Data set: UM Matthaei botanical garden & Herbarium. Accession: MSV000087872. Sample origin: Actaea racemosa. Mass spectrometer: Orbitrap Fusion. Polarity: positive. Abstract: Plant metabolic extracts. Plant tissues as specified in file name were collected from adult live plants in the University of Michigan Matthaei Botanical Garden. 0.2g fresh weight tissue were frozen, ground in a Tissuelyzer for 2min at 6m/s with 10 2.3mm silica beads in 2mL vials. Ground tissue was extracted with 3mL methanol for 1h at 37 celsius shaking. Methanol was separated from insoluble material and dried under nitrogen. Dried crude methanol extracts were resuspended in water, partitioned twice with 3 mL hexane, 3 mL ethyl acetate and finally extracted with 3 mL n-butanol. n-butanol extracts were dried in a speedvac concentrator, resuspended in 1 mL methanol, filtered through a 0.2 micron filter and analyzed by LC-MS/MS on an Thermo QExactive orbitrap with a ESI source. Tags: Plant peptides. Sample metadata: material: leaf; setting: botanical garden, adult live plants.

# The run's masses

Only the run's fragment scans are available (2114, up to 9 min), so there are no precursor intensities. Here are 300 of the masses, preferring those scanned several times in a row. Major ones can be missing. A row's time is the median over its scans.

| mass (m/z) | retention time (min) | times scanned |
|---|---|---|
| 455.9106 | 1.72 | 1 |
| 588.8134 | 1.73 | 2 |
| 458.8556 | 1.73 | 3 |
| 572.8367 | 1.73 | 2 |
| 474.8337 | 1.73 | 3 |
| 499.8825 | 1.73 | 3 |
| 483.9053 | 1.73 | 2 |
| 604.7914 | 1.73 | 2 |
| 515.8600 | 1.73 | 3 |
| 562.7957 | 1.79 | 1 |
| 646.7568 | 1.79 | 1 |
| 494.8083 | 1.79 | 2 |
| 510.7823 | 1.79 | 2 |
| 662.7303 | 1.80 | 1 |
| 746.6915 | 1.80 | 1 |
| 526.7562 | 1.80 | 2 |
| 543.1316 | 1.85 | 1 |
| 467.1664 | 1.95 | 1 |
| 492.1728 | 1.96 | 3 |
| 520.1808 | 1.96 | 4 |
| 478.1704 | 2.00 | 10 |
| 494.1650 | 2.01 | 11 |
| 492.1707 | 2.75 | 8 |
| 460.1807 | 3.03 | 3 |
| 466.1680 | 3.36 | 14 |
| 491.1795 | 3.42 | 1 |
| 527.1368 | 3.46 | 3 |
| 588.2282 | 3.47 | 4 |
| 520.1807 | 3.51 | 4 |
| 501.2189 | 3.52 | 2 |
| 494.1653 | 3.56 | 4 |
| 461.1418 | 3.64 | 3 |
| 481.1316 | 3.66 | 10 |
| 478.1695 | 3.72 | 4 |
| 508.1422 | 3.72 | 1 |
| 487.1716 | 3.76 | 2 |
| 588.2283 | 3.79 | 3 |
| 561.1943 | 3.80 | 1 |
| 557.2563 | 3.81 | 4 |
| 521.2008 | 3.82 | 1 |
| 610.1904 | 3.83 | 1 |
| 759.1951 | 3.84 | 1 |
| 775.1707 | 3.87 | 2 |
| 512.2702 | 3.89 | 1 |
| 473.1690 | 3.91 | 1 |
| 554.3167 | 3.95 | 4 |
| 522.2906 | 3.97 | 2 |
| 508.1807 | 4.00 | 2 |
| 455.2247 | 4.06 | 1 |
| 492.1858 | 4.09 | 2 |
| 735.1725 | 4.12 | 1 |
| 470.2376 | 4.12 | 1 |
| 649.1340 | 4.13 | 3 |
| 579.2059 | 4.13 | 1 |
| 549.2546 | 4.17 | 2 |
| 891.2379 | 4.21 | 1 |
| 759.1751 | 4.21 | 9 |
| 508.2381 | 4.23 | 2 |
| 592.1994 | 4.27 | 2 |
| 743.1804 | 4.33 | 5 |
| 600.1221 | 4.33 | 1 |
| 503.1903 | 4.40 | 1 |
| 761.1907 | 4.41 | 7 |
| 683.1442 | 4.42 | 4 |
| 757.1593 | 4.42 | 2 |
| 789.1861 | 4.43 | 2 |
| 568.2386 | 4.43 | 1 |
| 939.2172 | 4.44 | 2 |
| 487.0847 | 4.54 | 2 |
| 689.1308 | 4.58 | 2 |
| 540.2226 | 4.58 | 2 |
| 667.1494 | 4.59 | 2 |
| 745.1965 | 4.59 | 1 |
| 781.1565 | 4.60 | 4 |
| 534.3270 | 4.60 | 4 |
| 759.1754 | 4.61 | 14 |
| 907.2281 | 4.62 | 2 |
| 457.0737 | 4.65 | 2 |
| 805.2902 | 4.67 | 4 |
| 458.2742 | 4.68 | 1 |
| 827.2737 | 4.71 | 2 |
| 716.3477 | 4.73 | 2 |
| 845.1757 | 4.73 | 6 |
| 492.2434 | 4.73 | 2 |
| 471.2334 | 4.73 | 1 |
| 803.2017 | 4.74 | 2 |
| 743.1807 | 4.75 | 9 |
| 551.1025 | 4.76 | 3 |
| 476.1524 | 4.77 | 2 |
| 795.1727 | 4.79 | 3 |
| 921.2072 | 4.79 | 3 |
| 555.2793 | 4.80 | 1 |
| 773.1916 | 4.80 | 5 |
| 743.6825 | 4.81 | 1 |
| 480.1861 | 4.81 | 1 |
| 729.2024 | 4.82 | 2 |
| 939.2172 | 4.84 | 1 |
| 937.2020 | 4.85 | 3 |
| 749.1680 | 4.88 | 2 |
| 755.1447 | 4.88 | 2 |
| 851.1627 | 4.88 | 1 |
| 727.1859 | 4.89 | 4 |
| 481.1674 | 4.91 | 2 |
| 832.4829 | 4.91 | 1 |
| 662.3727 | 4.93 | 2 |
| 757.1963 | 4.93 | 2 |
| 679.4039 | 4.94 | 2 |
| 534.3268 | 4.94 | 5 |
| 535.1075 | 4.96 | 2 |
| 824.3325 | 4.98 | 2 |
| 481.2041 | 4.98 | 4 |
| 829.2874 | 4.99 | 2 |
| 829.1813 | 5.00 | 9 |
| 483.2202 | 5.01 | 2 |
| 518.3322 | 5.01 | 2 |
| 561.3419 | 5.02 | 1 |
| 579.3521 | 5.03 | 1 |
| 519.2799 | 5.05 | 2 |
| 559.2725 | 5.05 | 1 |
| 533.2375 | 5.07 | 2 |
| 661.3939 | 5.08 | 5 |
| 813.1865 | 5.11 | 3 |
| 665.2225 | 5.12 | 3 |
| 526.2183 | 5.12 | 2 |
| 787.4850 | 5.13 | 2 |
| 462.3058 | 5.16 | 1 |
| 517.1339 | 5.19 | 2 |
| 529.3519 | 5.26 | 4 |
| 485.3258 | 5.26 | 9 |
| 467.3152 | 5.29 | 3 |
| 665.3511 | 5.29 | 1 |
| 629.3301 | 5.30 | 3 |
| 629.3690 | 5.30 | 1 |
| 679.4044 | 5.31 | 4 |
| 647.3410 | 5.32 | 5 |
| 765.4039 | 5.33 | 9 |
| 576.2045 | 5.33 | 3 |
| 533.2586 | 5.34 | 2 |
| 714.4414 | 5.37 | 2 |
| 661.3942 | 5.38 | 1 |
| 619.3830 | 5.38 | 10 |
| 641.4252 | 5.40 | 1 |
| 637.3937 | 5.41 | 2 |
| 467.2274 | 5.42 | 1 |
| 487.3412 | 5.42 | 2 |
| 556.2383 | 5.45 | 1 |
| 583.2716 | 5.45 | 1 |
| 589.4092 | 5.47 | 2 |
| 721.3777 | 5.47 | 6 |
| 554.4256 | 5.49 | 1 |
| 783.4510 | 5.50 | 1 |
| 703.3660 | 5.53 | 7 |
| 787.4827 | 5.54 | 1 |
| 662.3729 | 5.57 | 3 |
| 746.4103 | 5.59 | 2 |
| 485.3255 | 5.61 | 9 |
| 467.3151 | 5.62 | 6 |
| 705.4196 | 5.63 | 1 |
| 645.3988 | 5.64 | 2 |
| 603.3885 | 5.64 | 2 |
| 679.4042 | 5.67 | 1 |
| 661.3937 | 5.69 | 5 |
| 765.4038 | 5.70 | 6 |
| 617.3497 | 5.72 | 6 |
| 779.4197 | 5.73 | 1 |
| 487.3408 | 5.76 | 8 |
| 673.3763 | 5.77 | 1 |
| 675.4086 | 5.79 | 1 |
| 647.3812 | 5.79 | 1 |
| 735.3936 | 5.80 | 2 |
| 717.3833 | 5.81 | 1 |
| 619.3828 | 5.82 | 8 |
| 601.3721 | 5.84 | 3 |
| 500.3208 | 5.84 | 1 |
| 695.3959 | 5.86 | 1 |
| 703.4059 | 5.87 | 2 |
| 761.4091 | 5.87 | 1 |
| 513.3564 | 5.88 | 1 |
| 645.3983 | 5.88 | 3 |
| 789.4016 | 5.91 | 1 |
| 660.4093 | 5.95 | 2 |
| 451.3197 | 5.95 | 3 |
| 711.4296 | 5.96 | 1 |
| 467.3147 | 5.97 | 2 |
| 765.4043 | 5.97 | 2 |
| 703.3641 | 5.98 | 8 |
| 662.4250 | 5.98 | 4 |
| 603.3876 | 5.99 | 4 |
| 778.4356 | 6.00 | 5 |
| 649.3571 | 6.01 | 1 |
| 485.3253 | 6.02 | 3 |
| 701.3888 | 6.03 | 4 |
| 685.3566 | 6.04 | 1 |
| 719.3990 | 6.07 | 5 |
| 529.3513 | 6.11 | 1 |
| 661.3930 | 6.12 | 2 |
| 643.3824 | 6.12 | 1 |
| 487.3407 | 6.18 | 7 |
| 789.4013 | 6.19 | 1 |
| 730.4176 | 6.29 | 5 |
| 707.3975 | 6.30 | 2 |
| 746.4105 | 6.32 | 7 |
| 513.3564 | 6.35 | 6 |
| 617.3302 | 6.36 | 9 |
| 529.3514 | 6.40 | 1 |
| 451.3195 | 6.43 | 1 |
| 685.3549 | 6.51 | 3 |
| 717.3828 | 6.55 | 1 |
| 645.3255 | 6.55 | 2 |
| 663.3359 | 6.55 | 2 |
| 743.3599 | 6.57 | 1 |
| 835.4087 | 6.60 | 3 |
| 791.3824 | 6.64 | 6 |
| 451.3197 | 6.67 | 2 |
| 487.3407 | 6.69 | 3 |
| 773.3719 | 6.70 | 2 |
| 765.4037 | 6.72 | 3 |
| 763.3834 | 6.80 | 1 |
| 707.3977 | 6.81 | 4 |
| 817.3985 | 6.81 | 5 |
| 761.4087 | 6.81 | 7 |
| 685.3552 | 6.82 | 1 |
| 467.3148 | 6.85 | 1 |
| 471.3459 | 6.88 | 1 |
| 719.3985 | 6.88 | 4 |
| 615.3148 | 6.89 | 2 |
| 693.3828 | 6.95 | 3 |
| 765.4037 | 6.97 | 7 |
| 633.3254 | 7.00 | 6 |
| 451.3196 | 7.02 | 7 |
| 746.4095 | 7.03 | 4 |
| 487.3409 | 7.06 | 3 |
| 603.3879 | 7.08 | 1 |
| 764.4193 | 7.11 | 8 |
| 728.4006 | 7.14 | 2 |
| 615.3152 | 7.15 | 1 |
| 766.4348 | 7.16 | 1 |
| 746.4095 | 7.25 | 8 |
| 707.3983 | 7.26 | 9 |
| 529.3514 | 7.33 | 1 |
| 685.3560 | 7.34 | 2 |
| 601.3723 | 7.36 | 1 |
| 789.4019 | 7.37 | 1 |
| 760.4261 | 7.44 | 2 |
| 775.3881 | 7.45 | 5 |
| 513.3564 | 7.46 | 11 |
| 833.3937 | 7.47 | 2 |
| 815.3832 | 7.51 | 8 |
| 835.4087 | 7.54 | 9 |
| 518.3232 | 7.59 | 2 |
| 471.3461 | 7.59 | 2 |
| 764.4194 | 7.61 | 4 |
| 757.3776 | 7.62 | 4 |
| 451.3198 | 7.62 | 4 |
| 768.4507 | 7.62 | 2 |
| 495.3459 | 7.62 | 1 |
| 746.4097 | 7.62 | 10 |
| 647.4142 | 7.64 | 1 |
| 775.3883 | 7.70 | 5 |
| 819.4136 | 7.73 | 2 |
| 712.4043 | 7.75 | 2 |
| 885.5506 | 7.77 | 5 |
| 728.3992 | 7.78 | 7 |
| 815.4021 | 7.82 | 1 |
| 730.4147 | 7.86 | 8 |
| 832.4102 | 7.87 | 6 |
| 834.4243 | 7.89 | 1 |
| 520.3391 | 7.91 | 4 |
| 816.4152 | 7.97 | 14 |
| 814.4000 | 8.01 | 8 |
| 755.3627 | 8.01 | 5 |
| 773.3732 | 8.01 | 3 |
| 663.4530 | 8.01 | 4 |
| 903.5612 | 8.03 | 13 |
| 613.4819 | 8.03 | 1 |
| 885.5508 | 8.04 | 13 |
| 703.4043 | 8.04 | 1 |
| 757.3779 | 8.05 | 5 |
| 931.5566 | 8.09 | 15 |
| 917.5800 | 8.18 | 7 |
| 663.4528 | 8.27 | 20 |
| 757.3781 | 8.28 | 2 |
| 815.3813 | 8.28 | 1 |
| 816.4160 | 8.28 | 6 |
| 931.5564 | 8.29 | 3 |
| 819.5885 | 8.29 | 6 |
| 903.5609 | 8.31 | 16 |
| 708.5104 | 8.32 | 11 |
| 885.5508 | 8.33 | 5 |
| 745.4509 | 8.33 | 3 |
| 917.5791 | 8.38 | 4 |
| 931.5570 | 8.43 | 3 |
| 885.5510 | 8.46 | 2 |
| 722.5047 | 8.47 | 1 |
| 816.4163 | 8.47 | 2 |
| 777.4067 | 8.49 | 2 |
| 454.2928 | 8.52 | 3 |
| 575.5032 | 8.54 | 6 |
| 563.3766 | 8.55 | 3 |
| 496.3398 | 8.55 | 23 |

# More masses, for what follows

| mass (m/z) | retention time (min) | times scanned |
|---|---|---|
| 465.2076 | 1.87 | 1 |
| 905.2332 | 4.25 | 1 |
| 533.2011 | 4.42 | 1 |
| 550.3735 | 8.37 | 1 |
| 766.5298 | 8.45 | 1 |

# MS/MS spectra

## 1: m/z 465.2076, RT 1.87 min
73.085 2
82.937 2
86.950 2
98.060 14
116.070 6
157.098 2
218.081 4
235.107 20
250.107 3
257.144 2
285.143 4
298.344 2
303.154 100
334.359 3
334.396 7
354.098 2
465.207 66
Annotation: Tentatively COC1=C(NC(CCC(N)=O)COC2OC(CO)C(O)C(O)C2O)CC(O)(CO)CC1=O or a related isomer (C19H32N2O11, [M+H]+).
Chance of each structure for C19H32N2O11 [M+H]+:
  COC1=C(NC(CCC(N)=O)COC2OC(CO)C(O)C(O)C2O)CC(O)(CO)CC1=O 0.38
  COC1=C(NC(CCC(N)=O)COC2C(CO)OC(O)C(O)C2O)CC(O)(CO)CC1=O 0.18
  COC1=C(NC(CO)CCC(N)=O)CC(CO)(OC2C(CO)OC(O)C(O)C2O)CC1=O 0.03
  not listed 0.41
Fragment ions:
  98.060 C5H8NO+
  116.070 C5H10NO2+
  235.107 C12H15N2O3+
  285.143 C13H21N2O5+ loss of C6H12O6
  303.154 C13H23N2O6+ loss of C6H10O5
  465.207 C19H33N2O11+ (precursor)

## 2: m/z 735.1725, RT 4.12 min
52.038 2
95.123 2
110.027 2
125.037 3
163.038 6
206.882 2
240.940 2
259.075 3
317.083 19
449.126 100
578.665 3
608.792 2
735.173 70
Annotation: Tentatively Primflasine, O=c1c(OC2OC(CO)C(OC3OC(CO)C(O)C3OC3OCC(O)C(O)C3O)C(O)C2O)c(-c2ccc(O)cc2)oc2cc(O)cc(O)c12 or a related isomer (C31H36O19, [M+Na]+).
Chance of each structure for C31H36O19 [M+Na]+:
  Primflasine, O=c1c(OC2OC(CO)C(OC3OC(CO)C(O)C3OC3OCC(O)C(O)C3O)C(O)C2O)c(-c2ccc(O)cc2)oc2cc(O)cc(O)c12 0.14
  not listed 0.86
Fragment ions:
  163.038 C9H7O3+
  317.083 C20H13O4+
  735.173 C31H36NaO19+ (precursor)

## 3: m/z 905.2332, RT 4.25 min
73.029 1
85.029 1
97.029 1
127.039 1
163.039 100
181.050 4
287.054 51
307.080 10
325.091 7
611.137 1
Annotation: Tentatively O=C(C=Cc1ccc(O)c(O)c1)OCC1OC(OC2C(Oc3c(-c4ccc(O)cc4)oc4cc(OC5OC(CO)C(O)C(O)C5O)cc(O)c4c3=O)OCC(O)C2O)C(O)C(O)C1O or a related isomer (C41H44O23, [M+H]+). Class: Flavonoids.
Chance of each structure for C41H44O23 [M+H]+:
  O=C(C=Cc1ccc(O)c(O)c1)OCC1OC(OC2C(Oc3c(-c4ccc(O)cc4)oc4cc(OC5OC(CO)C(O)C(O)C5O)cc(O)c4c3=O)OCC(O)C2O)C(O)C(O)C1O 0.36
  not listed 0.64
Fragment ions:
  163.039 C9H7O3+
  287.054 C15H11O6+
  307.080 C15H15O7+
  325.091 C15H17O8+

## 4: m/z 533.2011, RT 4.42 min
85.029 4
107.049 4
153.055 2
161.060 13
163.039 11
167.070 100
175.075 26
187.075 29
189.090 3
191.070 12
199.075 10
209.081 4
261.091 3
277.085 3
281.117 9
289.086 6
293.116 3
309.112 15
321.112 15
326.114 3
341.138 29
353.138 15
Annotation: Tentatively COc1cc(C2Oc3c(OC)cc(C=CCO)cc3C2COC2OC(CO)C(O)C(O)C2O)cc(OC)c1O or a related isomer (C27H34O12, [M+H-H2O]+). Class: 2-arylbenzofuran flavonoids.
Fragment ions:
  107.049 C7H7O+
  161.060 C10H9O2+
  163.039 C9H7O3+
  167.070 C9H11O3+
  175.075 C11H11O2+
  187.075 C12H11O2+
  191.070 C11H11O3+
  199.075 C13H11O2+
  209.081 C11H13O4+
  281.117 C18H17O3+
  289.086 C19H13O3+
  309.112 C19H17O4+
  321.112 C20H17O4+
  341.138 C20H21O5+ loss of C7H12O6
  353.138 C21H21O5+ loss of C6H12O6

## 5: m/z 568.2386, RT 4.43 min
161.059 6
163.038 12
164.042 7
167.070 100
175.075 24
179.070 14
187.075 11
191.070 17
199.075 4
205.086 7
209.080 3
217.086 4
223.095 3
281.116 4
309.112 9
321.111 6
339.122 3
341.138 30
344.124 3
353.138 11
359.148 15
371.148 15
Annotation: Comes out with scan 4, and together they fit one molecule, C27H34O12, as [M+H-H2O]+ there and [M+NH4]+ here. Without that clue: Tentatively Scorzonoside, COc1cc(C2Oc3c(OC)cc(C=CCO)cc3C2CO)cc(OC)c1OC1OC(CO)C(O)C(O)C1O or a related isomer (C27H34O12, [M+NH4]+). Class: 2-arylbenzofuran flavonoids.
Chance of each structure for C27H34O12 [M+NH4]+:
  Scorzonoside, COc1cc(C2Oc3c(OC)cc(C=CCO)cc3C2CO)cc(OC)c1OC1OC(CO)C(O)C(O)C1O 0.13
  COc1cc(C2Oc3c(OC)cc(C=CCO)cc3C2COC2OC(CO)C(O)C(O)C2O)cc(OC)c1O 0.04
  not listed 0.83
Fragment ions:
  161.059 C10H9O2+
  163.038 C9H7O3+
  167.070 C9H11O3+
  175.075 C11H11O2+
  179.070 C10H11O3+
  187.075 C12H11O2+
  191.070 C11H11O3+
  205.086 C12H13O3+
  281.116 C18H17O3+
  309.112 C19H17O4+
  341.138 C20H21O5+
  359.148 C20H23O6+
  371.148 C21H23O6+ loss of C6H15NO6

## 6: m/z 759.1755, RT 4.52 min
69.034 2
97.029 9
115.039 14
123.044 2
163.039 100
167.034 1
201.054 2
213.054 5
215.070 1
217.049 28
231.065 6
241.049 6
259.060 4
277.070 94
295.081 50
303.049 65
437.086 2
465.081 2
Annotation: Tentatively O=C(C=Cc1ccc(O)c(O)c1)OC1C(OCC2OC(Oc3c(-c4ccc(O)c(O)c4)oc4cc(O)cc(O)c4c3=O)C(O)C(O)C2O)OCC(O)C1O or a related isomer (C35H34O19, [M+H]+). Class: Flavonoids.
Fragment ions:
  97.029 C5H5O2+
  115.039 C5H7O3+
  163.039 C9H7O3+
  213.054 C13H9O3+
  217.049 C12H9O4+
  231.065 C13H11O4+
  241.049 C14H9O4+
  259.060 C14H11O5+
  277.070 C14H13O6+
  295.081 C14H15O7+
  303.049 C15H11O7+

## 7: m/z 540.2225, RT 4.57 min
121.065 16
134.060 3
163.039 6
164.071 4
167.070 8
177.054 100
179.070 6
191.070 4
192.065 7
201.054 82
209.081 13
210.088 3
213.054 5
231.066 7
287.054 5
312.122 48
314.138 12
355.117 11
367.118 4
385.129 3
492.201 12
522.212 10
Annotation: [M+H]+ of C29H33NO9; best candidate, uncertain: COc1cc(C=CC(=O)NCCc2ccc(O)cc2)ccc1OC(CO)C(O)c1cc(OC)c(O)c(OC)c1.
Chance of each structure for C29H33NO9 [M+H]+:
  COc1cc(C=CC(=O)NCCc2ccc(O)cc2)ccc1OC(CO)C(O)c1cc(OC)c(O)c(OC)c1 0.66
  not listed 0.34
Fragment ions:
  121.065 C8H9O+
  163.039 C9H7O3+
  164.071 C9H10NO2+
  167.070 C9H11O3+
  177.054 C10H9O3+
  179.070 C10H11O3+
  191.070 C11H11O3+
  192.065 C10H10NO3+
  201.054 C12H9O3+
  209.081 C11H13O4+
  213.054 C13H9O3+
  231.066 C13H11O4+
  312.122 C18H18NO4+
  314.138 C18H20NO4+
  355.117 C20H19O6+ loss of C9H15NO3
  492.201 C28H30NO7+ loss of CH4O2
  522.212 C29H32NO8+ loss of H2O

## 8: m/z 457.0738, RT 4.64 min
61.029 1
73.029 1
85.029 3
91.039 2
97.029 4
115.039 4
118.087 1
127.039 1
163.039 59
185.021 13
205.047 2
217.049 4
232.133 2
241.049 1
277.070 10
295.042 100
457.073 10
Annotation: [M+Na]+ of C20H18O11; probably Fukinolic acid, O=C(C=Cc1ccc(O)c(O)c1)OC(C(=O)O)C(O)(Cc1ccc(O)c(O)c1)C(=O)O or a near isomer. Class: Cinnamic acids and derivatives.
Chance of each structure for C20H18O11 [M+Na]+:
  Fukinolic acid, O=C(C=Cc1ccc(O)c(O)c1)OC(C(=O)O)C(O)(Cc1ccc(O)c(O)c1)C(=O)O 0.46
  not listed 0.54
Fragment ions:
  163.039 C9H7O3+
  185.021 C9H6NaO3+
  217.049 C12H9O4+
  277.070 C14H13O6+ loss of C6H5NaO5
  295.042 C11H12NaO8+ loss of C9H6O3
  457.073 C20H18NaO11+ (precursor)

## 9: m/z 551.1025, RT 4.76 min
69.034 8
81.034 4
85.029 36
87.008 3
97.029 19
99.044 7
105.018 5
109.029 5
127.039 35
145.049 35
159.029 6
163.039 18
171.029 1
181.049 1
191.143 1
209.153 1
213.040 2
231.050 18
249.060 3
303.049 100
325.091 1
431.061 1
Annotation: Quercetin 3-O-malonylglucoside, C24H22O15, [M+H]+, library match (level 2). SMILES O=C(O)CC(=O)OCC1OC(Oc2c(-c3ccc(O)c(O)c3)oc3cc(O)cc(O)c3c2=O)C(O)C(O)C1O No standard was run, so an isomer is possible. Compound class: Phenylpropanoids and polyketides > Flavonoids.
Fragment ions:
  69.034 C4H5O+
  81.034 C5H5O+
  85.029 C4H5O2+
  87.008 C3H3O3+
  97.029 C5H5O2+
  99.044 C5H7O2+
  105.018 C3H5O4+
  109.029 C6H5O2+
  127.039 C6H7O3+
  145.049 C6H9O4+
  159.029 C6H7O5+
  231.050 C9H11O7+
  303.049 C15H11O7+

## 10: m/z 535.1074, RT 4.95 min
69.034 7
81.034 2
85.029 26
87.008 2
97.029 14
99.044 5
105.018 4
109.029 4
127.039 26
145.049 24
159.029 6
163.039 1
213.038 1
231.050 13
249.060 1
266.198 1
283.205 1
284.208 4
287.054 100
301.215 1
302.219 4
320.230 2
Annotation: [M+H]+ of C24H22O14; probably UNII-Y21Y84KXUM, O=C(O)CC(=O)OCC1OC(Oc2c(-c3ccc(O)cc3)oc3cc(O)cc(O)c3c2=O)C(O)C(O)C1O or a near isomer. Class: Flavonoids.
Fragment ions:
  69.034 C4H5O+
  85.029 C4H5O2+
  97.029 C5H5O2+
  99.044 C5H7O2+
  109.029 C6H5O2+
  127.039 C6H7O3+
  145.049 C6H9O4+
  159.029 C6H7O5+
  231.050 C9H11O7+
  287.054 C15H11O6+

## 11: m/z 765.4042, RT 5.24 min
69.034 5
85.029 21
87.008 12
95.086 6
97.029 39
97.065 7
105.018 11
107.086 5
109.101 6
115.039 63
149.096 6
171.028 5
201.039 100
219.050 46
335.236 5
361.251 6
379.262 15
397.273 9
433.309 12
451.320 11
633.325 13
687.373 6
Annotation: Tentatively CC(=O)OC(C1CC(C)C2C(O)(O1)C(O)C1(C)C3=CCC4C(C)(C)C(OC5OCC(O)C(O)C5OC(=O)CC(=O)O)CCC45CC35CCC21C)C(C)(C)O or a related isomer (C40H60O14, [M+H]+). Class: Steroids and steroid derivatives.
Chance of each structure for C40H60O14 [M+H]+:
  CC(=O)OC(C1CC(C)C2C(O)(O1)C(O)C1(C)C3=CCC4C(C)(C)C(OC5OCC(O)C(O)C5OC(=O)CC(=O)O)CCC45CC35CCC21C)C(C)(C)O 0.11
  not listed 0.89
Fragment ions:
  69.034 C4H5O+
  85.029 C4H5O2+
  87.008 C3H3O3+
  95.086 C7H11+
  97.029 C5H5O2+
  97.065 C6H9O+
  105.018 C3H5O4+
  107.086 C8H11+
  109.101 C8H13+
  115.039 C5H7O3+
  149.096 C10H13O+
  171.028 C7H7O5+
  201.039 C8H9O6+
  219.050 C8H11O7+
  335.236 C24H31O+
  379.262 C26H35O2+
  397.273 C26H37O3+
  433.309 C30H41O2+
  451.320 C30H43O3+
  633.325 C34H49O11+ loss of C6H12O3
  687.373 C38H55O11+ loss of C2H6O3

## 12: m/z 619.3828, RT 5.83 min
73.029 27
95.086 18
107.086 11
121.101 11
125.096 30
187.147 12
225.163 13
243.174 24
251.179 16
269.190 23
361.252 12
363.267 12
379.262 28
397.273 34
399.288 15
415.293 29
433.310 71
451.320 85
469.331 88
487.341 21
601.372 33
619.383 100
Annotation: C35H54O9, [M+H]+: CC1CC2OC3(OC2C(C)(C)O)C1C1(C)CCC24CC25CCC(OC2OCC(O)C(O)C2O)C(C)(C)C5CC=C4C1(C)C3O or an isomer (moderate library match). Belongs to Steroids and steroid derivatives.
Fragment ions:
  73.029 C3H5O2+
  95.086 C7H11+
  107.086 C8H11+
  125.096 C8H13O+
  187.147 C14H19+
  379.262 C26H35O2+
  397.273 C26H37O3+
  451.320 C30H43O3+ loss of C5H12O6
  469.331 C30H45O4+ loss of C5H10O5
  487.341 C30H47O5+ loss of C5H8O4
  601.372 C35H53O8+ loss of H2O
  619.383 C35H55O9+ (precursor)

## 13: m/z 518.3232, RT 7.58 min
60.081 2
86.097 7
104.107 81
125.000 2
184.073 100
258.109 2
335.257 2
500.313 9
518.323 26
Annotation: lysophosphatidylcholine; LPC 18:3; C26H48NO7P; [M+H]+.
Fragment ions:
  86.097 C5H12N+
  104.107 C5H14NO+
  184.073 C5H15NO4P+
  500.313 C26H47NO6P+ loss of H2O
  518.323 C26H49NO7P+ (precursor)

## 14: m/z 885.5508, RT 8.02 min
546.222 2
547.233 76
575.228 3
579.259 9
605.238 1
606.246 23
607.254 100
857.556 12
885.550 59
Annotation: Tentatively Pheophytin-b, C=Cc1c(C)c2cc3nc(c4c5[nH]c(cc6nc(cc1[nH]2)C(C=O)=C6CC)c(C)c5C(=O)C4C(=O)OC)C(CCC(=O)OCC=C(C)CCCC(C)CCCC(C)CCCC(C)C)C3C or a related isomer (C55H72N4O6, [M+H]+). Class: Tetrapyrroles and derivatives.
Fragment ions:
  547.233 C33H31N4O4+
  579.259 C34H35N4O5+
  606.246 C35H34N4O6+•
  607.254 C35H35N4O6+
  857.556 C54H73N4O5+ loss of CO
  885.550 C55H73N4O6+ (precursor)

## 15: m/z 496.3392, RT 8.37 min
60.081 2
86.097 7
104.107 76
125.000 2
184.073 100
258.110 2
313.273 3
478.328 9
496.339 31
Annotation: Level 3: LPC 16:0 | C24H50NO7P | [M+H]+.
Fragment ions:
  86.097 C5H12N+
  104.107 C5H14NO+
  184.073 C5H15NO4P+
  478.328 C24H49NO6P+ loss of H2O
  496.339 C24H51NO7P+ (precursor)

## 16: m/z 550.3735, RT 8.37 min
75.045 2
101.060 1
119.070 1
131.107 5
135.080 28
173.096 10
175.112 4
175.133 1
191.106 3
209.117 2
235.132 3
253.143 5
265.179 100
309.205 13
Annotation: [M+NH4]+ of C31H48O7; best candidate, uncertain: CCCCOCCOCC(O)COc1ccc(C(C)(C)c2ccc(OCC(O)COCCCC)cc2)cc1. Class: Benzene and substituted derivatives.
Chance of each structure for C31H48O7 [M+NH4]+:
  CCCCOCCOCC(O)COc1ccc(C(C)(C)c2ccc(OCC(O)COCCCC)cc2)cc1 0.65
  CC(C)COCCOCC(O)COc1ccc(C(C)(C)c2ccc(OCC(O)COCC(C)C)cc2)cc1 (in silico) 0.03
  not listed 0.32
Fragment ions:
  131.107 C7H15O2+
  135.080 C9H11O+
  173.096 C12H13O+
  253.143 C14H21O4+
  265.179 C16H25O3+
  309.205 C18H29O4+

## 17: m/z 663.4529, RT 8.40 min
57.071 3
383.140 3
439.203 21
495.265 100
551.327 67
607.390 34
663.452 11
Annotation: Putatively Tris(2,4-di-tert-butylphenyl)phosphate (C42H63O4P, [M+H]+): CC(C)(C)c1ccc(OP(=O)(Oc2ccc(C(C)(C)C)cc2C(C)(C)C)Oc2ccc(C(C)(C)C)cc2C(C)(C)C)c(C(C)(C)C)c1. Compound class: Organic phosphoric acids and derivatives.
Fragment ions:
  383.140 C22H24O4P+
  439.203 C26H32O4P+
  495.265 C30H40O4P+ loss of C12H24
  551.327 C34H48O4P+ loss of C8H16
  607.390 C38H56O4P+ loss of C4H8
  663.452 C42H64O4P+ (precursor)

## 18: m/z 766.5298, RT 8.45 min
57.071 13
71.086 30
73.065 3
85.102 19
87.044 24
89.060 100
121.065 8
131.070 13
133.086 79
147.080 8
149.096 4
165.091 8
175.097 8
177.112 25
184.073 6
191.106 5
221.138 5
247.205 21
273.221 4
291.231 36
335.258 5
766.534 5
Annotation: Tentatively CCCCCCCCCc1ccc(OCCOCCOCCOCCOCCOCCOCCOCCOCCOCCOCCOCCO)cc1 or a related isomer (C39H72O13, [M+NH4]+).
Chance of each structure for C39H72O13 [M+NH4]+:
  CCCCCCCCCc1ccc(OCCOCCOCCOCCOCCOCCOCCOCCOCCOCCOCCOCCO)cc1 0.33
  CCCCCCC(C)(C)c1ccc(OCCOCCOCCOCCOCCOCCOCCOCCOCCOCCOCCOCCO)cc1 0.04
  not listed 0.63
Fragment ions:
  57.071 C4H9+
  71.086 C5H11+
  85.102 C6H13+
  87.044 C4H7O2+
  89.060 C4H9O2+
  121.065 C8H9O+
  131.070 C6H11O3+
  133.086 C6H13O3+
  147.080 C10H11O+
  165.091 C10H13O2+
  175.097 C8H15O4+
  177.112 C8H17O4+
  191.106 C12H15O2+
  221.138 C10H21O5+
  247.205 C17H27O+
  273.221 C19H29O+
  291.231 C19H31O2+
  335.258 C21H35O3+
  766.534 C39H76NO13+ (precursor)

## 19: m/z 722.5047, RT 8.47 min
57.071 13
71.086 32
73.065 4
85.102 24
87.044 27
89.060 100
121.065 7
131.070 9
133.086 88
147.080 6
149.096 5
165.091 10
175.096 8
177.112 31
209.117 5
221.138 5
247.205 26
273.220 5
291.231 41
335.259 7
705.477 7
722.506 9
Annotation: Tentatively CCCCCCCCCc1ccc(OCCOCCOCCOCCOCCOCCOCCOCCOCCOCCOCCO)cc1 or a related isomer (C37H68O12, [M+NH4]+). Class: Phenol ethers.
Chance of each structure for C37H68O12 [M+NH4]+:
  CCCCCCCCCc1ccc(OCCOCCOCCOCCOCCOCCOCCOCCOCCOCCOCCO)cc1 0.37
  CCCCCCC(C)(C)c1ccc(OCCOCCOCCOCCOCCOCCOCCOCCOCCOCCOCCO)cc1 0.11
  CCC(C)CCC(CC)c1ccc(OCCOCCOCCOCCOCCOCCOCCOCCOCCOCCOCCO)cc1 0.06
  not listed 0.46
Fragment ions:
  57.071 C4H9+
  71.086 C5H11+
  73.065 C4H9O+
  85.102 C6H13+
  87.044 C4H7O2+
  89.060 C4H9O2+
  121.065 C8H9O+
  131.070 C6H11O3+
  133.086 C6H13O3+
  147.080 C10H11O+
  149.096 C10H13O+
  165.091 C10H13O2+
  175.096 C8H15O4+
  177.112 C8H17O4+
  209.117 C12H17O3+
  221.138 C10H21O5+
  247.205 C17H27O+
  273.220 C19H29O+
  291.231 C19H31O2+
  335.259 C21H35O3+
  705.477 C37H69O12+ loss of NH3
  722.506 C37H72NO12+ (precursor)

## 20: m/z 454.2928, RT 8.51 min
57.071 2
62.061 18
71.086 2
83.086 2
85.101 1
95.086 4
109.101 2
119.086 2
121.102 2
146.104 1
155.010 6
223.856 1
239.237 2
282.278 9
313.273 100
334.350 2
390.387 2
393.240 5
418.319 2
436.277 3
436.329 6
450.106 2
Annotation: lysophosphatidylethanolamine; LPE 16:0; C21H44NO7P; [M+H]+.
Fragment ions:
  62.061 C2H8NO+
  155.010 C3H8O5P+
  313.273 C19H37O3+ loss of C2H8NO4P
  393.240 C19H38O6P+ loss of C2H7NO

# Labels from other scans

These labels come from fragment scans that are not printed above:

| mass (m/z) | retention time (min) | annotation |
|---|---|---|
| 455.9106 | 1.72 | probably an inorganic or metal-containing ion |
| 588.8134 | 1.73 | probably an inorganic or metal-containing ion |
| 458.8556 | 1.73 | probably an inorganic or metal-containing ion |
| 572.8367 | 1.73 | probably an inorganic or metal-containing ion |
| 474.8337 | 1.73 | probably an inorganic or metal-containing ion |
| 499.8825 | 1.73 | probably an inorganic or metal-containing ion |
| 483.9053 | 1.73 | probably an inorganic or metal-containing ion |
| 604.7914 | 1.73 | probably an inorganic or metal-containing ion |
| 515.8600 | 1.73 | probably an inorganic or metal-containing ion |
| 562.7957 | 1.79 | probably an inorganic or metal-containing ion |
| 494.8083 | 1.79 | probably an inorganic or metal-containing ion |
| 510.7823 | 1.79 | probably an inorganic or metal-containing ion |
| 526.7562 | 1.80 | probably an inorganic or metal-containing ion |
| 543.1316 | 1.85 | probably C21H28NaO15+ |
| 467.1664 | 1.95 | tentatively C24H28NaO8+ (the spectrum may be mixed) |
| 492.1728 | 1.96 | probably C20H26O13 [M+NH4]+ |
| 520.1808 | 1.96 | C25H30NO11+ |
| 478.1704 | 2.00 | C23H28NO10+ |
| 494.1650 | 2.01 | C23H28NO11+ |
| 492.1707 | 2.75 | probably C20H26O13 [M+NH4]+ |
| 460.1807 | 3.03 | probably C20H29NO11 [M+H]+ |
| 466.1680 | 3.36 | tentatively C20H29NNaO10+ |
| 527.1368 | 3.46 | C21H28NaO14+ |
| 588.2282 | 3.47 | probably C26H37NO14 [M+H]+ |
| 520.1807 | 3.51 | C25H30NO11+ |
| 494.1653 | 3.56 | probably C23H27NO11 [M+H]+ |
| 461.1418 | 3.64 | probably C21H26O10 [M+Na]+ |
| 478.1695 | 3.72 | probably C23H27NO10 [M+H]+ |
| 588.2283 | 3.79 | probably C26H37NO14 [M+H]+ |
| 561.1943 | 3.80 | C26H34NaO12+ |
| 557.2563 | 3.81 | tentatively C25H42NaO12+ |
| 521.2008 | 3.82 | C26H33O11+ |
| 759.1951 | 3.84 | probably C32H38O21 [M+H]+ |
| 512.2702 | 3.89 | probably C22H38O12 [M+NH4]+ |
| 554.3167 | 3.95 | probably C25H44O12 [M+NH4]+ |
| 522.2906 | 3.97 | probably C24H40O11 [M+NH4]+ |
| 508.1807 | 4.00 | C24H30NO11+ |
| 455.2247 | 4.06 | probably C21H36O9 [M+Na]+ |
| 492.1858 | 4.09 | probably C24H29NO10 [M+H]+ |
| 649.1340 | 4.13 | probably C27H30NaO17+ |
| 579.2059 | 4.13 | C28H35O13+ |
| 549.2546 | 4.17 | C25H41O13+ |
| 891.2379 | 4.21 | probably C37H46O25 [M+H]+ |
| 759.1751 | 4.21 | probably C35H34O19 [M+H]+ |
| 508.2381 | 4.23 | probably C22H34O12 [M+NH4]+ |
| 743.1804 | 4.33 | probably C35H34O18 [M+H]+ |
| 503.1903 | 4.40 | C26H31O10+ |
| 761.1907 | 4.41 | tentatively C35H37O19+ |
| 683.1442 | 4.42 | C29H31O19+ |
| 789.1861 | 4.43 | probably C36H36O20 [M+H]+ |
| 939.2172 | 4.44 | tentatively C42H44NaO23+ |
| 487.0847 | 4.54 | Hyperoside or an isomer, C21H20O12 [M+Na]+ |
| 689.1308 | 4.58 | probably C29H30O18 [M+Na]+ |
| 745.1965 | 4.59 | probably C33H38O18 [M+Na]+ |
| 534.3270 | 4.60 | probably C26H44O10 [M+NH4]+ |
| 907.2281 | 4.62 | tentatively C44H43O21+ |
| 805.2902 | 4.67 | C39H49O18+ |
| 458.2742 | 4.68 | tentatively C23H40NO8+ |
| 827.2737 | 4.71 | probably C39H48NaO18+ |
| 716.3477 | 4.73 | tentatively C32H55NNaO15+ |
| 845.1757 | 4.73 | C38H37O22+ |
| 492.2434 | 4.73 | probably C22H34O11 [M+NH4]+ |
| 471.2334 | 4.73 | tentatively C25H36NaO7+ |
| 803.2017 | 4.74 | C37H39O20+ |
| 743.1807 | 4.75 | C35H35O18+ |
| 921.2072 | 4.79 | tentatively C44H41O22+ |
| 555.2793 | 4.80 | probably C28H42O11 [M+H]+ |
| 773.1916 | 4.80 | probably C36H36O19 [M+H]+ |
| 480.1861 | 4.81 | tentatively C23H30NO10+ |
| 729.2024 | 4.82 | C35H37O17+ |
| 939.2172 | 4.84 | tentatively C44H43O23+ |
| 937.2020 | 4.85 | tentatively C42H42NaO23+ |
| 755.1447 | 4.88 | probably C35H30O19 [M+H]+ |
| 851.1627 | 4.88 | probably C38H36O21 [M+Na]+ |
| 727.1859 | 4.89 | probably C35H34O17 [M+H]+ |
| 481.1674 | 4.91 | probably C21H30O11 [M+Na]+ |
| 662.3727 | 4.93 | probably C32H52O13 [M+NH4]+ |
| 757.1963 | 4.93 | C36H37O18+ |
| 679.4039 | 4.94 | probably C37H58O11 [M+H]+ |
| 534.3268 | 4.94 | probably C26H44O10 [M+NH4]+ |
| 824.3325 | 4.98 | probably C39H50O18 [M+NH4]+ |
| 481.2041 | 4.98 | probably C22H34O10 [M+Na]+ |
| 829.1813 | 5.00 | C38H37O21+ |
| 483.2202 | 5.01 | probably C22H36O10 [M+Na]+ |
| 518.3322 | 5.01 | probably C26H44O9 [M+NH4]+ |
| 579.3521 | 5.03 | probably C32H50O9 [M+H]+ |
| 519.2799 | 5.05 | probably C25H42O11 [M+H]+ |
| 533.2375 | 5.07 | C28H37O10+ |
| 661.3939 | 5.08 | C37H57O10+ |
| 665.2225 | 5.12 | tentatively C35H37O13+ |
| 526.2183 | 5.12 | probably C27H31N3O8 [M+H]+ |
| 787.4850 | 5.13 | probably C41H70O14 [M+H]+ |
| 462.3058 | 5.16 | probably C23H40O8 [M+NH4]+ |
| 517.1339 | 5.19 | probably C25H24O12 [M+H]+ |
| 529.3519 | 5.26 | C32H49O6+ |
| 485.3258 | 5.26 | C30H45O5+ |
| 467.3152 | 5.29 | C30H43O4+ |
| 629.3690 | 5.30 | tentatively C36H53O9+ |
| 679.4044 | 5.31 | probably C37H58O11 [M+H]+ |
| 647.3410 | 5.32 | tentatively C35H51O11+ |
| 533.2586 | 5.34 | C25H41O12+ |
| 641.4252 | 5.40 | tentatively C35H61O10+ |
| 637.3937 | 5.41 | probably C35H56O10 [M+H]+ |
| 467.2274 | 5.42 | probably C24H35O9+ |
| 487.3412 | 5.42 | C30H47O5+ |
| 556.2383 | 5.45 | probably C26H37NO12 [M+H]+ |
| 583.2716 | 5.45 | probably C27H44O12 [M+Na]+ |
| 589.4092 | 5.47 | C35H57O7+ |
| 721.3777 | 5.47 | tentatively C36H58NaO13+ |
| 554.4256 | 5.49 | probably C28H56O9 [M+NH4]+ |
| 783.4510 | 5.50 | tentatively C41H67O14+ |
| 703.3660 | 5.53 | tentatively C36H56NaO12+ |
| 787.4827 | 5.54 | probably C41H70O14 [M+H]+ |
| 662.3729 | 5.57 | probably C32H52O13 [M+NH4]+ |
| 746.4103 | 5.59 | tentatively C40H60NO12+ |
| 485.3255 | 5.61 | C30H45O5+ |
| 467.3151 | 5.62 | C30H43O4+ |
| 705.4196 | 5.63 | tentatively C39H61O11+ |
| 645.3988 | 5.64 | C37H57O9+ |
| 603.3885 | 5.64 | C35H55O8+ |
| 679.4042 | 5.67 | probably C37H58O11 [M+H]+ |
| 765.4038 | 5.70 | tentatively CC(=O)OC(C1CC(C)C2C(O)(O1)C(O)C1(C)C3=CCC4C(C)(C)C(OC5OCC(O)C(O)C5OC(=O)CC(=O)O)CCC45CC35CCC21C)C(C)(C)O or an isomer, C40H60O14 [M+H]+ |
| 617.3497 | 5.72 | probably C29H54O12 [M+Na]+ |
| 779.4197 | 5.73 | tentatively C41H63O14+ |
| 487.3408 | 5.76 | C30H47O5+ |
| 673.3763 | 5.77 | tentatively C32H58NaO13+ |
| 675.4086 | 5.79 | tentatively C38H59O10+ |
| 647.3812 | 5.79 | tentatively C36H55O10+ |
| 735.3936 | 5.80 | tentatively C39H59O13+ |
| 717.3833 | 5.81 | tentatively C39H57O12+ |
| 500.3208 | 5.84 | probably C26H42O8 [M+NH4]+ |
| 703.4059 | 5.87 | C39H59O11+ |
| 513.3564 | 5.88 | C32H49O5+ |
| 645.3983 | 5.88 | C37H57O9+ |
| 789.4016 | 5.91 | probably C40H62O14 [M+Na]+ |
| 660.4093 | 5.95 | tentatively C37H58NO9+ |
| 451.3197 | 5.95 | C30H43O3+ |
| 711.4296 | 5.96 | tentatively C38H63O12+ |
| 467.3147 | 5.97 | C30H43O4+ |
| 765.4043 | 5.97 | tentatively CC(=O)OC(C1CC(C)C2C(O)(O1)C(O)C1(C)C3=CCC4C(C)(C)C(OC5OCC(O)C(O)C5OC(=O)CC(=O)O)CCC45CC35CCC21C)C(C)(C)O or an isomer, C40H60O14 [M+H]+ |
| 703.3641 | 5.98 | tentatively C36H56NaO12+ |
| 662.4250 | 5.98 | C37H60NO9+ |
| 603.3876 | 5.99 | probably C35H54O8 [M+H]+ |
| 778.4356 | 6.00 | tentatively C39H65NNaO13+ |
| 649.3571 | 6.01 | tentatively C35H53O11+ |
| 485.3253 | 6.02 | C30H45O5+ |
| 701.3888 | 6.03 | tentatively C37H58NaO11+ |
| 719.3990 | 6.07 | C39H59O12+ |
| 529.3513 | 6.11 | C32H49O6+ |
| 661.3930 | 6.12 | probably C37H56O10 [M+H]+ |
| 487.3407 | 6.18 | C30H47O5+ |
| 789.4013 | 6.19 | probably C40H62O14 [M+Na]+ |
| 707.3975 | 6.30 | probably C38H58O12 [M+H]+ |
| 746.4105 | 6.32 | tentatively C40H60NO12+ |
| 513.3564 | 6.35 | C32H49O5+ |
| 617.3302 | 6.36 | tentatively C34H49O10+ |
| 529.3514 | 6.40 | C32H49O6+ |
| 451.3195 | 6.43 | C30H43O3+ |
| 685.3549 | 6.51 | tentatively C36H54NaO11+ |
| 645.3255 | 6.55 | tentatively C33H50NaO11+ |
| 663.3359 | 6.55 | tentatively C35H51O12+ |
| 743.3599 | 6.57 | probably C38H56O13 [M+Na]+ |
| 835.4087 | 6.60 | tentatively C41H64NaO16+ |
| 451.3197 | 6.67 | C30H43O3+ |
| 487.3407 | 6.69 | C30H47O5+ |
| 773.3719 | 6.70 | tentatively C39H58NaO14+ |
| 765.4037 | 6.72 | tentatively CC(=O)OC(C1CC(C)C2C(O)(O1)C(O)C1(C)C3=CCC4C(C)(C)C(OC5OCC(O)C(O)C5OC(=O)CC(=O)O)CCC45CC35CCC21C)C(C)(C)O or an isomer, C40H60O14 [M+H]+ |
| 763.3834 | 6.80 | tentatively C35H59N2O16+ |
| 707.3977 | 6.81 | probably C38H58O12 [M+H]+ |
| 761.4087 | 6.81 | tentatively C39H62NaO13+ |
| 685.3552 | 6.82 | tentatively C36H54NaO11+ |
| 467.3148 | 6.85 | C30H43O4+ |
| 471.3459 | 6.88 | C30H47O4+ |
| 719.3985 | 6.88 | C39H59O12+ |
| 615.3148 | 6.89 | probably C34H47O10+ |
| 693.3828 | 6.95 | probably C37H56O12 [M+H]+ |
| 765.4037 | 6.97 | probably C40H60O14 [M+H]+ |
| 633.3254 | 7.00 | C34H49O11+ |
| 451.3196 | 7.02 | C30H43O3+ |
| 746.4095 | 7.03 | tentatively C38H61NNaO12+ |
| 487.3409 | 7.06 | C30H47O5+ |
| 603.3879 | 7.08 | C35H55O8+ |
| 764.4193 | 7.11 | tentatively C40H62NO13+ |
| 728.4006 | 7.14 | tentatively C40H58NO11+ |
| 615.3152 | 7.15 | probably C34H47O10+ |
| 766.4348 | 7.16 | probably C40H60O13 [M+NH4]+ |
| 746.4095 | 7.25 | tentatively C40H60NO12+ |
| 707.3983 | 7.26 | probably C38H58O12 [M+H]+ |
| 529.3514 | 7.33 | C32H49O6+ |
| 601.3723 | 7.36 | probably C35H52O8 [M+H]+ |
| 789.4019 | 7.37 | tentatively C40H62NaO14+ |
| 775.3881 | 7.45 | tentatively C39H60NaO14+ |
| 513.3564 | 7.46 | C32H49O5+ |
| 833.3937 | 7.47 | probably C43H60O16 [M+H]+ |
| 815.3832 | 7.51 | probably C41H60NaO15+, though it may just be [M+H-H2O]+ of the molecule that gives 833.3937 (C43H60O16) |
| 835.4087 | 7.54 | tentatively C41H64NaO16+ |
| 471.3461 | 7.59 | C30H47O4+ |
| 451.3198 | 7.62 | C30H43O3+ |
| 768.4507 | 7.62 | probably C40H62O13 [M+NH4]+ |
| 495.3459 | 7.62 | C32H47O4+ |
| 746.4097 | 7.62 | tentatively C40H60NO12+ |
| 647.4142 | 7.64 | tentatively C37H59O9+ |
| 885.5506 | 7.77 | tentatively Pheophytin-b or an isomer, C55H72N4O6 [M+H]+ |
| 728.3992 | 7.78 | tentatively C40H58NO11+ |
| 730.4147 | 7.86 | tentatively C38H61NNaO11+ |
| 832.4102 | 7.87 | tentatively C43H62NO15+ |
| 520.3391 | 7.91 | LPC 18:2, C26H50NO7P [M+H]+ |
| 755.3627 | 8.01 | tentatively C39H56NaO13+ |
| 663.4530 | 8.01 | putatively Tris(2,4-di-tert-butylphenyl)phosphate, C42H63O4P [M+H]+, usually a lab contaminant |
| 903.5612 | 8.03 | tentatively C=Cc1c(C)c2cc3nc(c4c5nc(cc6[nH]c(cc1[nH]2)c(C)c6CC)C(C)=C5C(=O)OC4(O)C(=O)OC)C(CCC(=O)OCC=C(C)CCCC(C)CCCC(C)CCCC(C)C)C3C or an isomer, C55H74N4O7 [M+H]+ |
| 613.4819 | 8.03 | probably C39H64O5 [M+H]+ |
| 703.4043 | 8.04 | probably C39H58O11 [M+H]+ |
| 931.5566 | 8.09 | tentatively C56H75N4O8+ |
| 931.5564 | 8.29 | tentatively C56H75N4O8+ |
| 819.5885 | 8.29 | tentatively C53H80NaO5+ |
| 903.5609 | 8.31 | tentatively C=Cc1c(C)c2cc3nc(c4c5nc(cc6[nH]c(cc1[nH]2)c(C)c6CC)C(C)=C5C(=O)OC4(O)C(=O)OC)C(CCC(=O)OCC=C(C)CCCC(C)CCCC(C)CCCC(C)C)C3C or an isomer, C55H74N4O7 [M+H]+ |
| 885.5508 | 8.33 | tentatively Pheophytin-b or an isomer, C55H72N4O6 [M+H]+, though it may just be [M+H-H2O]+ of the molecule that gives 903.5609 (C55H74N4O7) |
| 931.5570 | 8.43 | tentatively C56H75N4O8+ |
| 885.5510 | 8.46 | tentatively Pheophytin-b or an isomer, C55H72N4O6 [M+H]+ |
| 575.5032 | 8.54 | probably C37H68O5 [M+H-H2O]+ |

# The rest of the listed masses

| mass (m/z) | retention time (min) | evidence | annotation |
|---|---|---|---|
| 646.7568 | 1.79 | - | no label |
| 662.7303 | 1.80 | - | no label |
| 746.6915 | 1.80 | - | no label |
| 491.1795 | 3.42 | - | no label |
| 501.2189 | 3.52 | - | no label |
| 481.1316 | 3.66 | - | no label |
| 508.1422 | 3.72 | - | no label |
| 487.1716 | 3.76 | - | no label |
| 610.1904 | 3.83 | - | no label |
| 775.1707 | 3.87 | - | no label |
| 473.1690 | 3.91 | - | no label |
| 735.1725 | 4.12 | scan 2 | tentatively Primflasine or an isomer, C31H36O19 [M+Na]+ |
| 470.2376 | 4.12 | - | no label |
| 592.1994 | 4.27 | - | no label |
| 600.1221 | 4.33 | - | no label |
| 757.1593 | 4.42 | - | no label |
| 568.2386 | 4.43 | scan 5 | tentatively Scorzonoside or an isomer, C27H34O12 [M+NH4]+ |
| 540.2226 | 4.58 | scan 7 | tentatively COc1cc(C=CC(=O)NCCc2ccc(O)cc2)ccc1OC(CO)C(O)c1cc(OC)c(O)c(OC)c1, C29H33NO9 [M+H]+ |
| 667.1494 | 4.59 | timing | probably [M+H]+ of the molecule that gives 689.1308 (C29H30O18) |
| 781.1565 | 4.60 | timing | probably [M+Na]+ of the molecule that gives 759.1754 (C35H34O19) |
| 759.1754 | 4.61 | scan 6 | tentatively O=C(C=Cc1ccc(O)c(O)c1)OC1C(OCC2OC(Oc3c(-c4ccc(O)c(O)c4)oc4cc(O)cc(O)c4c3=O)C(O)C(O)C2O)OCC(O)C1O or an isomer, C35H34O19 [M+H]+ |
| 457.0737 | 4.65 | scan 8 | likely Fukinolic acid or an isomer, C20H18O11 [M+Na]+ |
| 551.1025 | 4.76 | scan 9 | putatively Quercetin 3-O-malonylglucoside or an isomer, C24H22O15 [M+H]+ |
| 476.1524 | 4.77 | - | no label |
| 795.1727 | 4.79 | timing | probably [M+Na]+ of the molecule that gives 773.1916 (C36H36O19) |
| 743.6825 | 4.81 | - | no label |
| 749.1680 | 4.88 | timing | probably [M+Na]+ of the molecule that gives 727.1859 (C35H34O17) |
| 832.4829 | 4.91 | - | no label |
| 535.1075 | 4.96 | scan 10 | likely UNII-Y21Y84KXUM or an isomer, C24H22O14 [M+H]+ |
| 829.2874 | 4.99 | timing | probably [M+Na]+ of the molecule that gives 824.3325 (C39H50O18) |
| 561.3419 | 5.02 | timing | probably [M+H-H2O]+ of the molecule that gives 579.3521 (C32H50O9) |
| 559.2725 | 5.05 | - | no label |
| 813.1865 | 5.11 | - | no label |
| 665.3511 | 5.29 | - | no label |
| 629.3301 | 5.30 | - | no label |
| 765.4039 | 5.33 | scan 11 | tentatively CC(=O)OC(C1CC(C)C2C(O)(O1)C(O)C1(C)C3=CCC4C(C)(C)C(OC5OCC(O)C(O)C5OC(=O)CC(=O)O)CCC45CC35CCC21C)C(C)(C)O or an isomer, C40H60O14 [M+H]+ |
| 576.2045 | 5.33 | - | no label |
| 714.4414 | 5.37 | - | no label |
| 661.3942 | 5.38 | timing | probably [M+H-H2O]+ of the molecule that gives 679.4044 (C37H58O11) |
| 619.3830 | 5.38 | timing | probably [M+H-H2O]+ of the molecule that gives 637.3937 (C35H56O10) |
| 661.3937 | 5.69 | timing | probably [M+H-H2O]+ of the molecule that gives 679.4042 (C37H58O11) |
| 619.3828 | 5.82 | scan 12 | tentatively CC1CC2OC3(OC2C(C)(C)O)C1C1(C)CCC24CC25CCC(OC2OCC(O)C(O)C2O)C(C)(C)C5CC=C4C1(C)C3O or an isomer, C35H54O9 [M+H]+ |
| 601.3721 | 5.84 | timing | probably [M+H-H2O]+ of the molecule that gives 619.3828 (C35H54O9) |
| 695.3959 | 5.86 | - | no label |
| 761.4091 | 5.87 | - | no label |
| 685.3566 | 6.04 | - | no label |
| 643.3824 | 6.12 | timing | probably [M+H-H2O]+ of the molecule that gives 661.3930 (C37H56O10) |
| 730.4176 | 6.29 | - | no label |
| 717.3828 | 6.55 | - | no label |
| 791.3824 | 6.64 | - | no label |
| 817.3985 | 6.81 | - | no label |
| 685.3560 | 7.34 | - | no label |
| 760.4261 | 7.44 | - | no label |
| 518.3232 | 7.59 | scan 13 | LPC 18:3, C26H48NO7P [M+H]+ |
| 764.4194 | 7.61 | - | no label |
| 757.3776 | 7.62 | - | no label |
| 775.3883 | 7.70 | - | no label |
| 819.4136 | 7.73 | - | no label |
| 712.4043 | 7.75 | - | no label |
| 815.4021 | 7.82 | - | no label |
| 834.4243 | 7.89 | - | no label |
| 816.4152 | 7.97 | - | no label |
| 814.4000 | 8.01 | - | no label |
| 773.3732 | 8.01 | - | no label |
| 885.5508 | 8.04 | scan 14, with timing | tentatively Pheophytin-b or an isomer, C55H72N4O6 [M+H]+, though it may just be [M+H-H2O]+ of the molecule that gives 903.5612 (C55H74N4O7) |
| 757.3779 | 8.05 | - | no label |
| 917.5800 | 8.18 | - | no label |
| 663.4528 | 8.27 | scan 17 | putatively Tris(2,4-di-tert-butylphenyl)phosphate, C42H63O4P [M+H]+, usually a lab contaminant |
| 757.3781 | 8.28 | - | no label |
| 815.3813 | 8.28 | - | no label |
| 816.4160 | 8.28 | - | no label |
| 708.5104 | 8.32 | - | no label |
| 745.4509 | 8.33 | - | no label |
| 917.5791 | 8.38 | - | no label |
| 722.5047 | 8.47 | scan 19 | tentatively CCCCCCCCCc1ccc(OCCOCCOCCOCCOCCOCCOCCOCCOCCOCCOCCO)cc1 or an isomer, C37H68O12 [M+NH4]+, usually a lab contaminant |
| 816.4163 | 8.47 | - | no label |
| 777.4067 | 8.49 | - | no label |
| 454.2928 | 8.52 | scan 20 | LPE 16:0, C21H44NO7P [M+H]+ |
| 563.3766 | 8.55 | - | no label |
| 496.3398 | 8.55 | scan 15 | LPC 16:0, C24H50NO7P [M+H]+ |
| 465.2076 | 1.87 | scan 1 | tentatively COC1=C(NC(CCC(N)=O)COC2OC(CO)C(O)C(O)C2O)CC(O)(CO)CC1=O or an isomer, C19H32N2O11 [M+H]+ |
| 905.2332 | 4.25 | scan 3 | tentatively O=C(C=Cc1ccc(O)c(O)c1)OCC1OC(OC2C(Oc3c(-c4ccc(O)cc4)oc4cc(OC5OC(CO)C(O)C(O)C5O)cc(O)c4c3=O)OCC(O)C2O)C(O)C(O)C1O or an isomer, C41H44O23 [M+H]+ |
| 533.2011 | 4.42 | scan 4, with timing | tentatively COc1cc(C2Oc3c(OC)cc(C=CCO)cc3C2COC2OC(CO)C(O)C(O)C2O)cc(OC)c1O or an isomer, C27H34O12 [M+H-H2O]+, though it may just be [M+H-H2O]+ of the molecule that gives 568.2386 (tentatively Scorzonoside or an isomer) |
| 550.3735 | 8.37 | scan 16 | tentatively CCCCOCCOCC(O)COc1ccc(C(C)(C)c2ccc(OCC(O)COCCCC)cc2)cc1, C31H48O7 [M+NH4]+, usually a lab contaminant |
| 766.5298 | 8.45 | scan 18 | tentatively CCCCCCCCCc1ccc(OCCOCCOCCOCCOCCOCCOCCOCCOCCOCCOCCOCCO)cc1 or an isomer, C39H72O13 [M+NH4]+, usually a lab contaminant |

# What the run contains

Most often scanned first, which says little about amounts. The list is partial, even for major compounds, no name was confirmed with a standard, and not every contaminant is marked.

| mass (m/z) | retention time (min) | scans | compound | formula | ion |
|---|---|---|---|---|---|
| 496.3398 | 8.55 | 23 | LPC 16:0 | C24H50NO7P | [M+H]+ |
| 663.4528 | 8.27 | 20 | putatively Tris(2,4-di-tert-butylphenyl)phosphate, usually a lab contaminant | C42H63O4P | [M+H]+ |
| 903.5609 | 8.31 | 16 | tentatively C=Cc1c(C)c2cc3nc(c4c5nc(cc6[nH]c(cc1[nH]2)c(C)c6CC)C(C)=C5C(=O)OC4(O)C(=O)OC)C(CCC(=O)OCC=C(C)CCCC(C)CCCC(C)CCCC(C)C)C3C or an isomer | C55H74N4O7 | [M+H]+ |
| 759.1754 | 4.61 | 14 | tentatively O=C(C=Cc1ccc(O)c(O)c1)OC1C(OCC2OC(Oc3c(-c4ccc(O)c(O)c4)oc4cc(O)cc(O)c4c3=O)C(O)C(O)C2O)OCC(O)C1O or an isomer | C35H34O19 | [M+H]+ |
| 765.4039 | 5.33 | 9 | tentatively CC(=O)OC(C1CC(C)C2C(O)(O1)C(O)C1(C)C3=CCC4C(C)(C)C(OC5OCC(O)C(O)C5OC(=O)CC(=O)O)CCC45CC35CCC21C)C(C)(C)O or an isomer | C40H60O14 | [M+H]+ |
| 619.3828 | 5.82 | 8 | tentatively CC1CC2OC3(OC2C(C)(C)O)C1C1(C)CCC24CC25CCC(OC2OCC(O)C(O)C2O)C(C)(C)C5CC=C4C1(C)C3O or an isomer | C35H54O9 | [M+H]+ |
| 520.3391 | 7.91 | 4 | LPC 18:2 | C26H50NO7P | [M+H]+ |
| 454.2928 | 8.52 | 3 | LPE 16:0 | C21H44NO7P | [M+H]+ |
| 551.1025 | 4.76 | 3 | putatively Quercetin 3-O-malonylglucoside or an isomer | C24H22O15 | [M+H]+ |
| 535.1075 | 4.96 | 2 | likely UNII-Y21Y84KXUM or an isomer | C24H22O14 | [M+H]+ |
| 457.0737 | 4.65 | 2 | likely Fukinolic acid or an isomer | C20H18O11 | [M+Na]+ |
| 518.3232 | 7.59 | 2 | LPC 18:3 | C26H48NO7P | [M+H]+ |
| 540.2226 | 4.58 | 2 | tentatively COc1cc(C=CC(=O)NCCc2ccc(O)cc2)ccc1OC(CO)C(O)c1cc(OC)c(O)c(OC)c1 | C29H33NO9 | [M+H]+ |
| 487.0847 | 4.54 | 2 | Hyperoside or an isomer | C21H20O12 | [M+Na]+ |
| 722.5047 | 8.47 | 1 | tentatively CCCCCCCCCc1ccc(OCCOCCOCCOCCOCCOCCOCCOCCOCCOCCOCCO)cc1 or an isomer, usually a lab contaminant | C37H68O12 | [M+NH4]+ |
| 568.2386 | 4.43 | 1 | tentatively Scorzonoside or an isomer | C27H34O12 | [M+NH4]+ |
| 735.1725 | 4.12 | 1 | tentatively Primflasine or an isomer | C31H36O19 | [M+Na]+ |
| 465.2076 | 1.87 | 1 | tentatively COC1=C(NC(CCC(N)=O)COC2OC(CO)C(O)C(O)C2O)CC(O)(CO)CC1=O or an isomer | C19H32N2O11 | [M+H]+ |
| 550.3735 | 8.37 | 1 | tentatively CCCCOCCOCC(O)COc1ccc(C(C)(C)c2ccc(OCC(O)COCCCC)cc2)cc1, usually a lab contaminant | C31H48O7 | [M+NH4]+ |
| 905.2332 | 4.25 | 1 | tentatively O=C(C=Cc1ccc(O)c(O)c1)OCC1OC(OC2C(Oc3c(-c4ccc(O)cc4)oc4cc(OC5OC(CO)C(O)C(O)C5O)cc(O)c4c3=O)OCC(O)C2O)C(O)C(O)C1O or an isomer | C41H44O23 | [M+H]+ |
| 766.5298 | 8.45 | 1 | tentatively CCCCCCCCCc1ccc(OCCOCCOCCOCCOCCOCCOCCOCCOCCOCCOCCOCCO)cc1 or an isomer, usually a lab contaminant | C39H72O13 | [M+NH4]+ |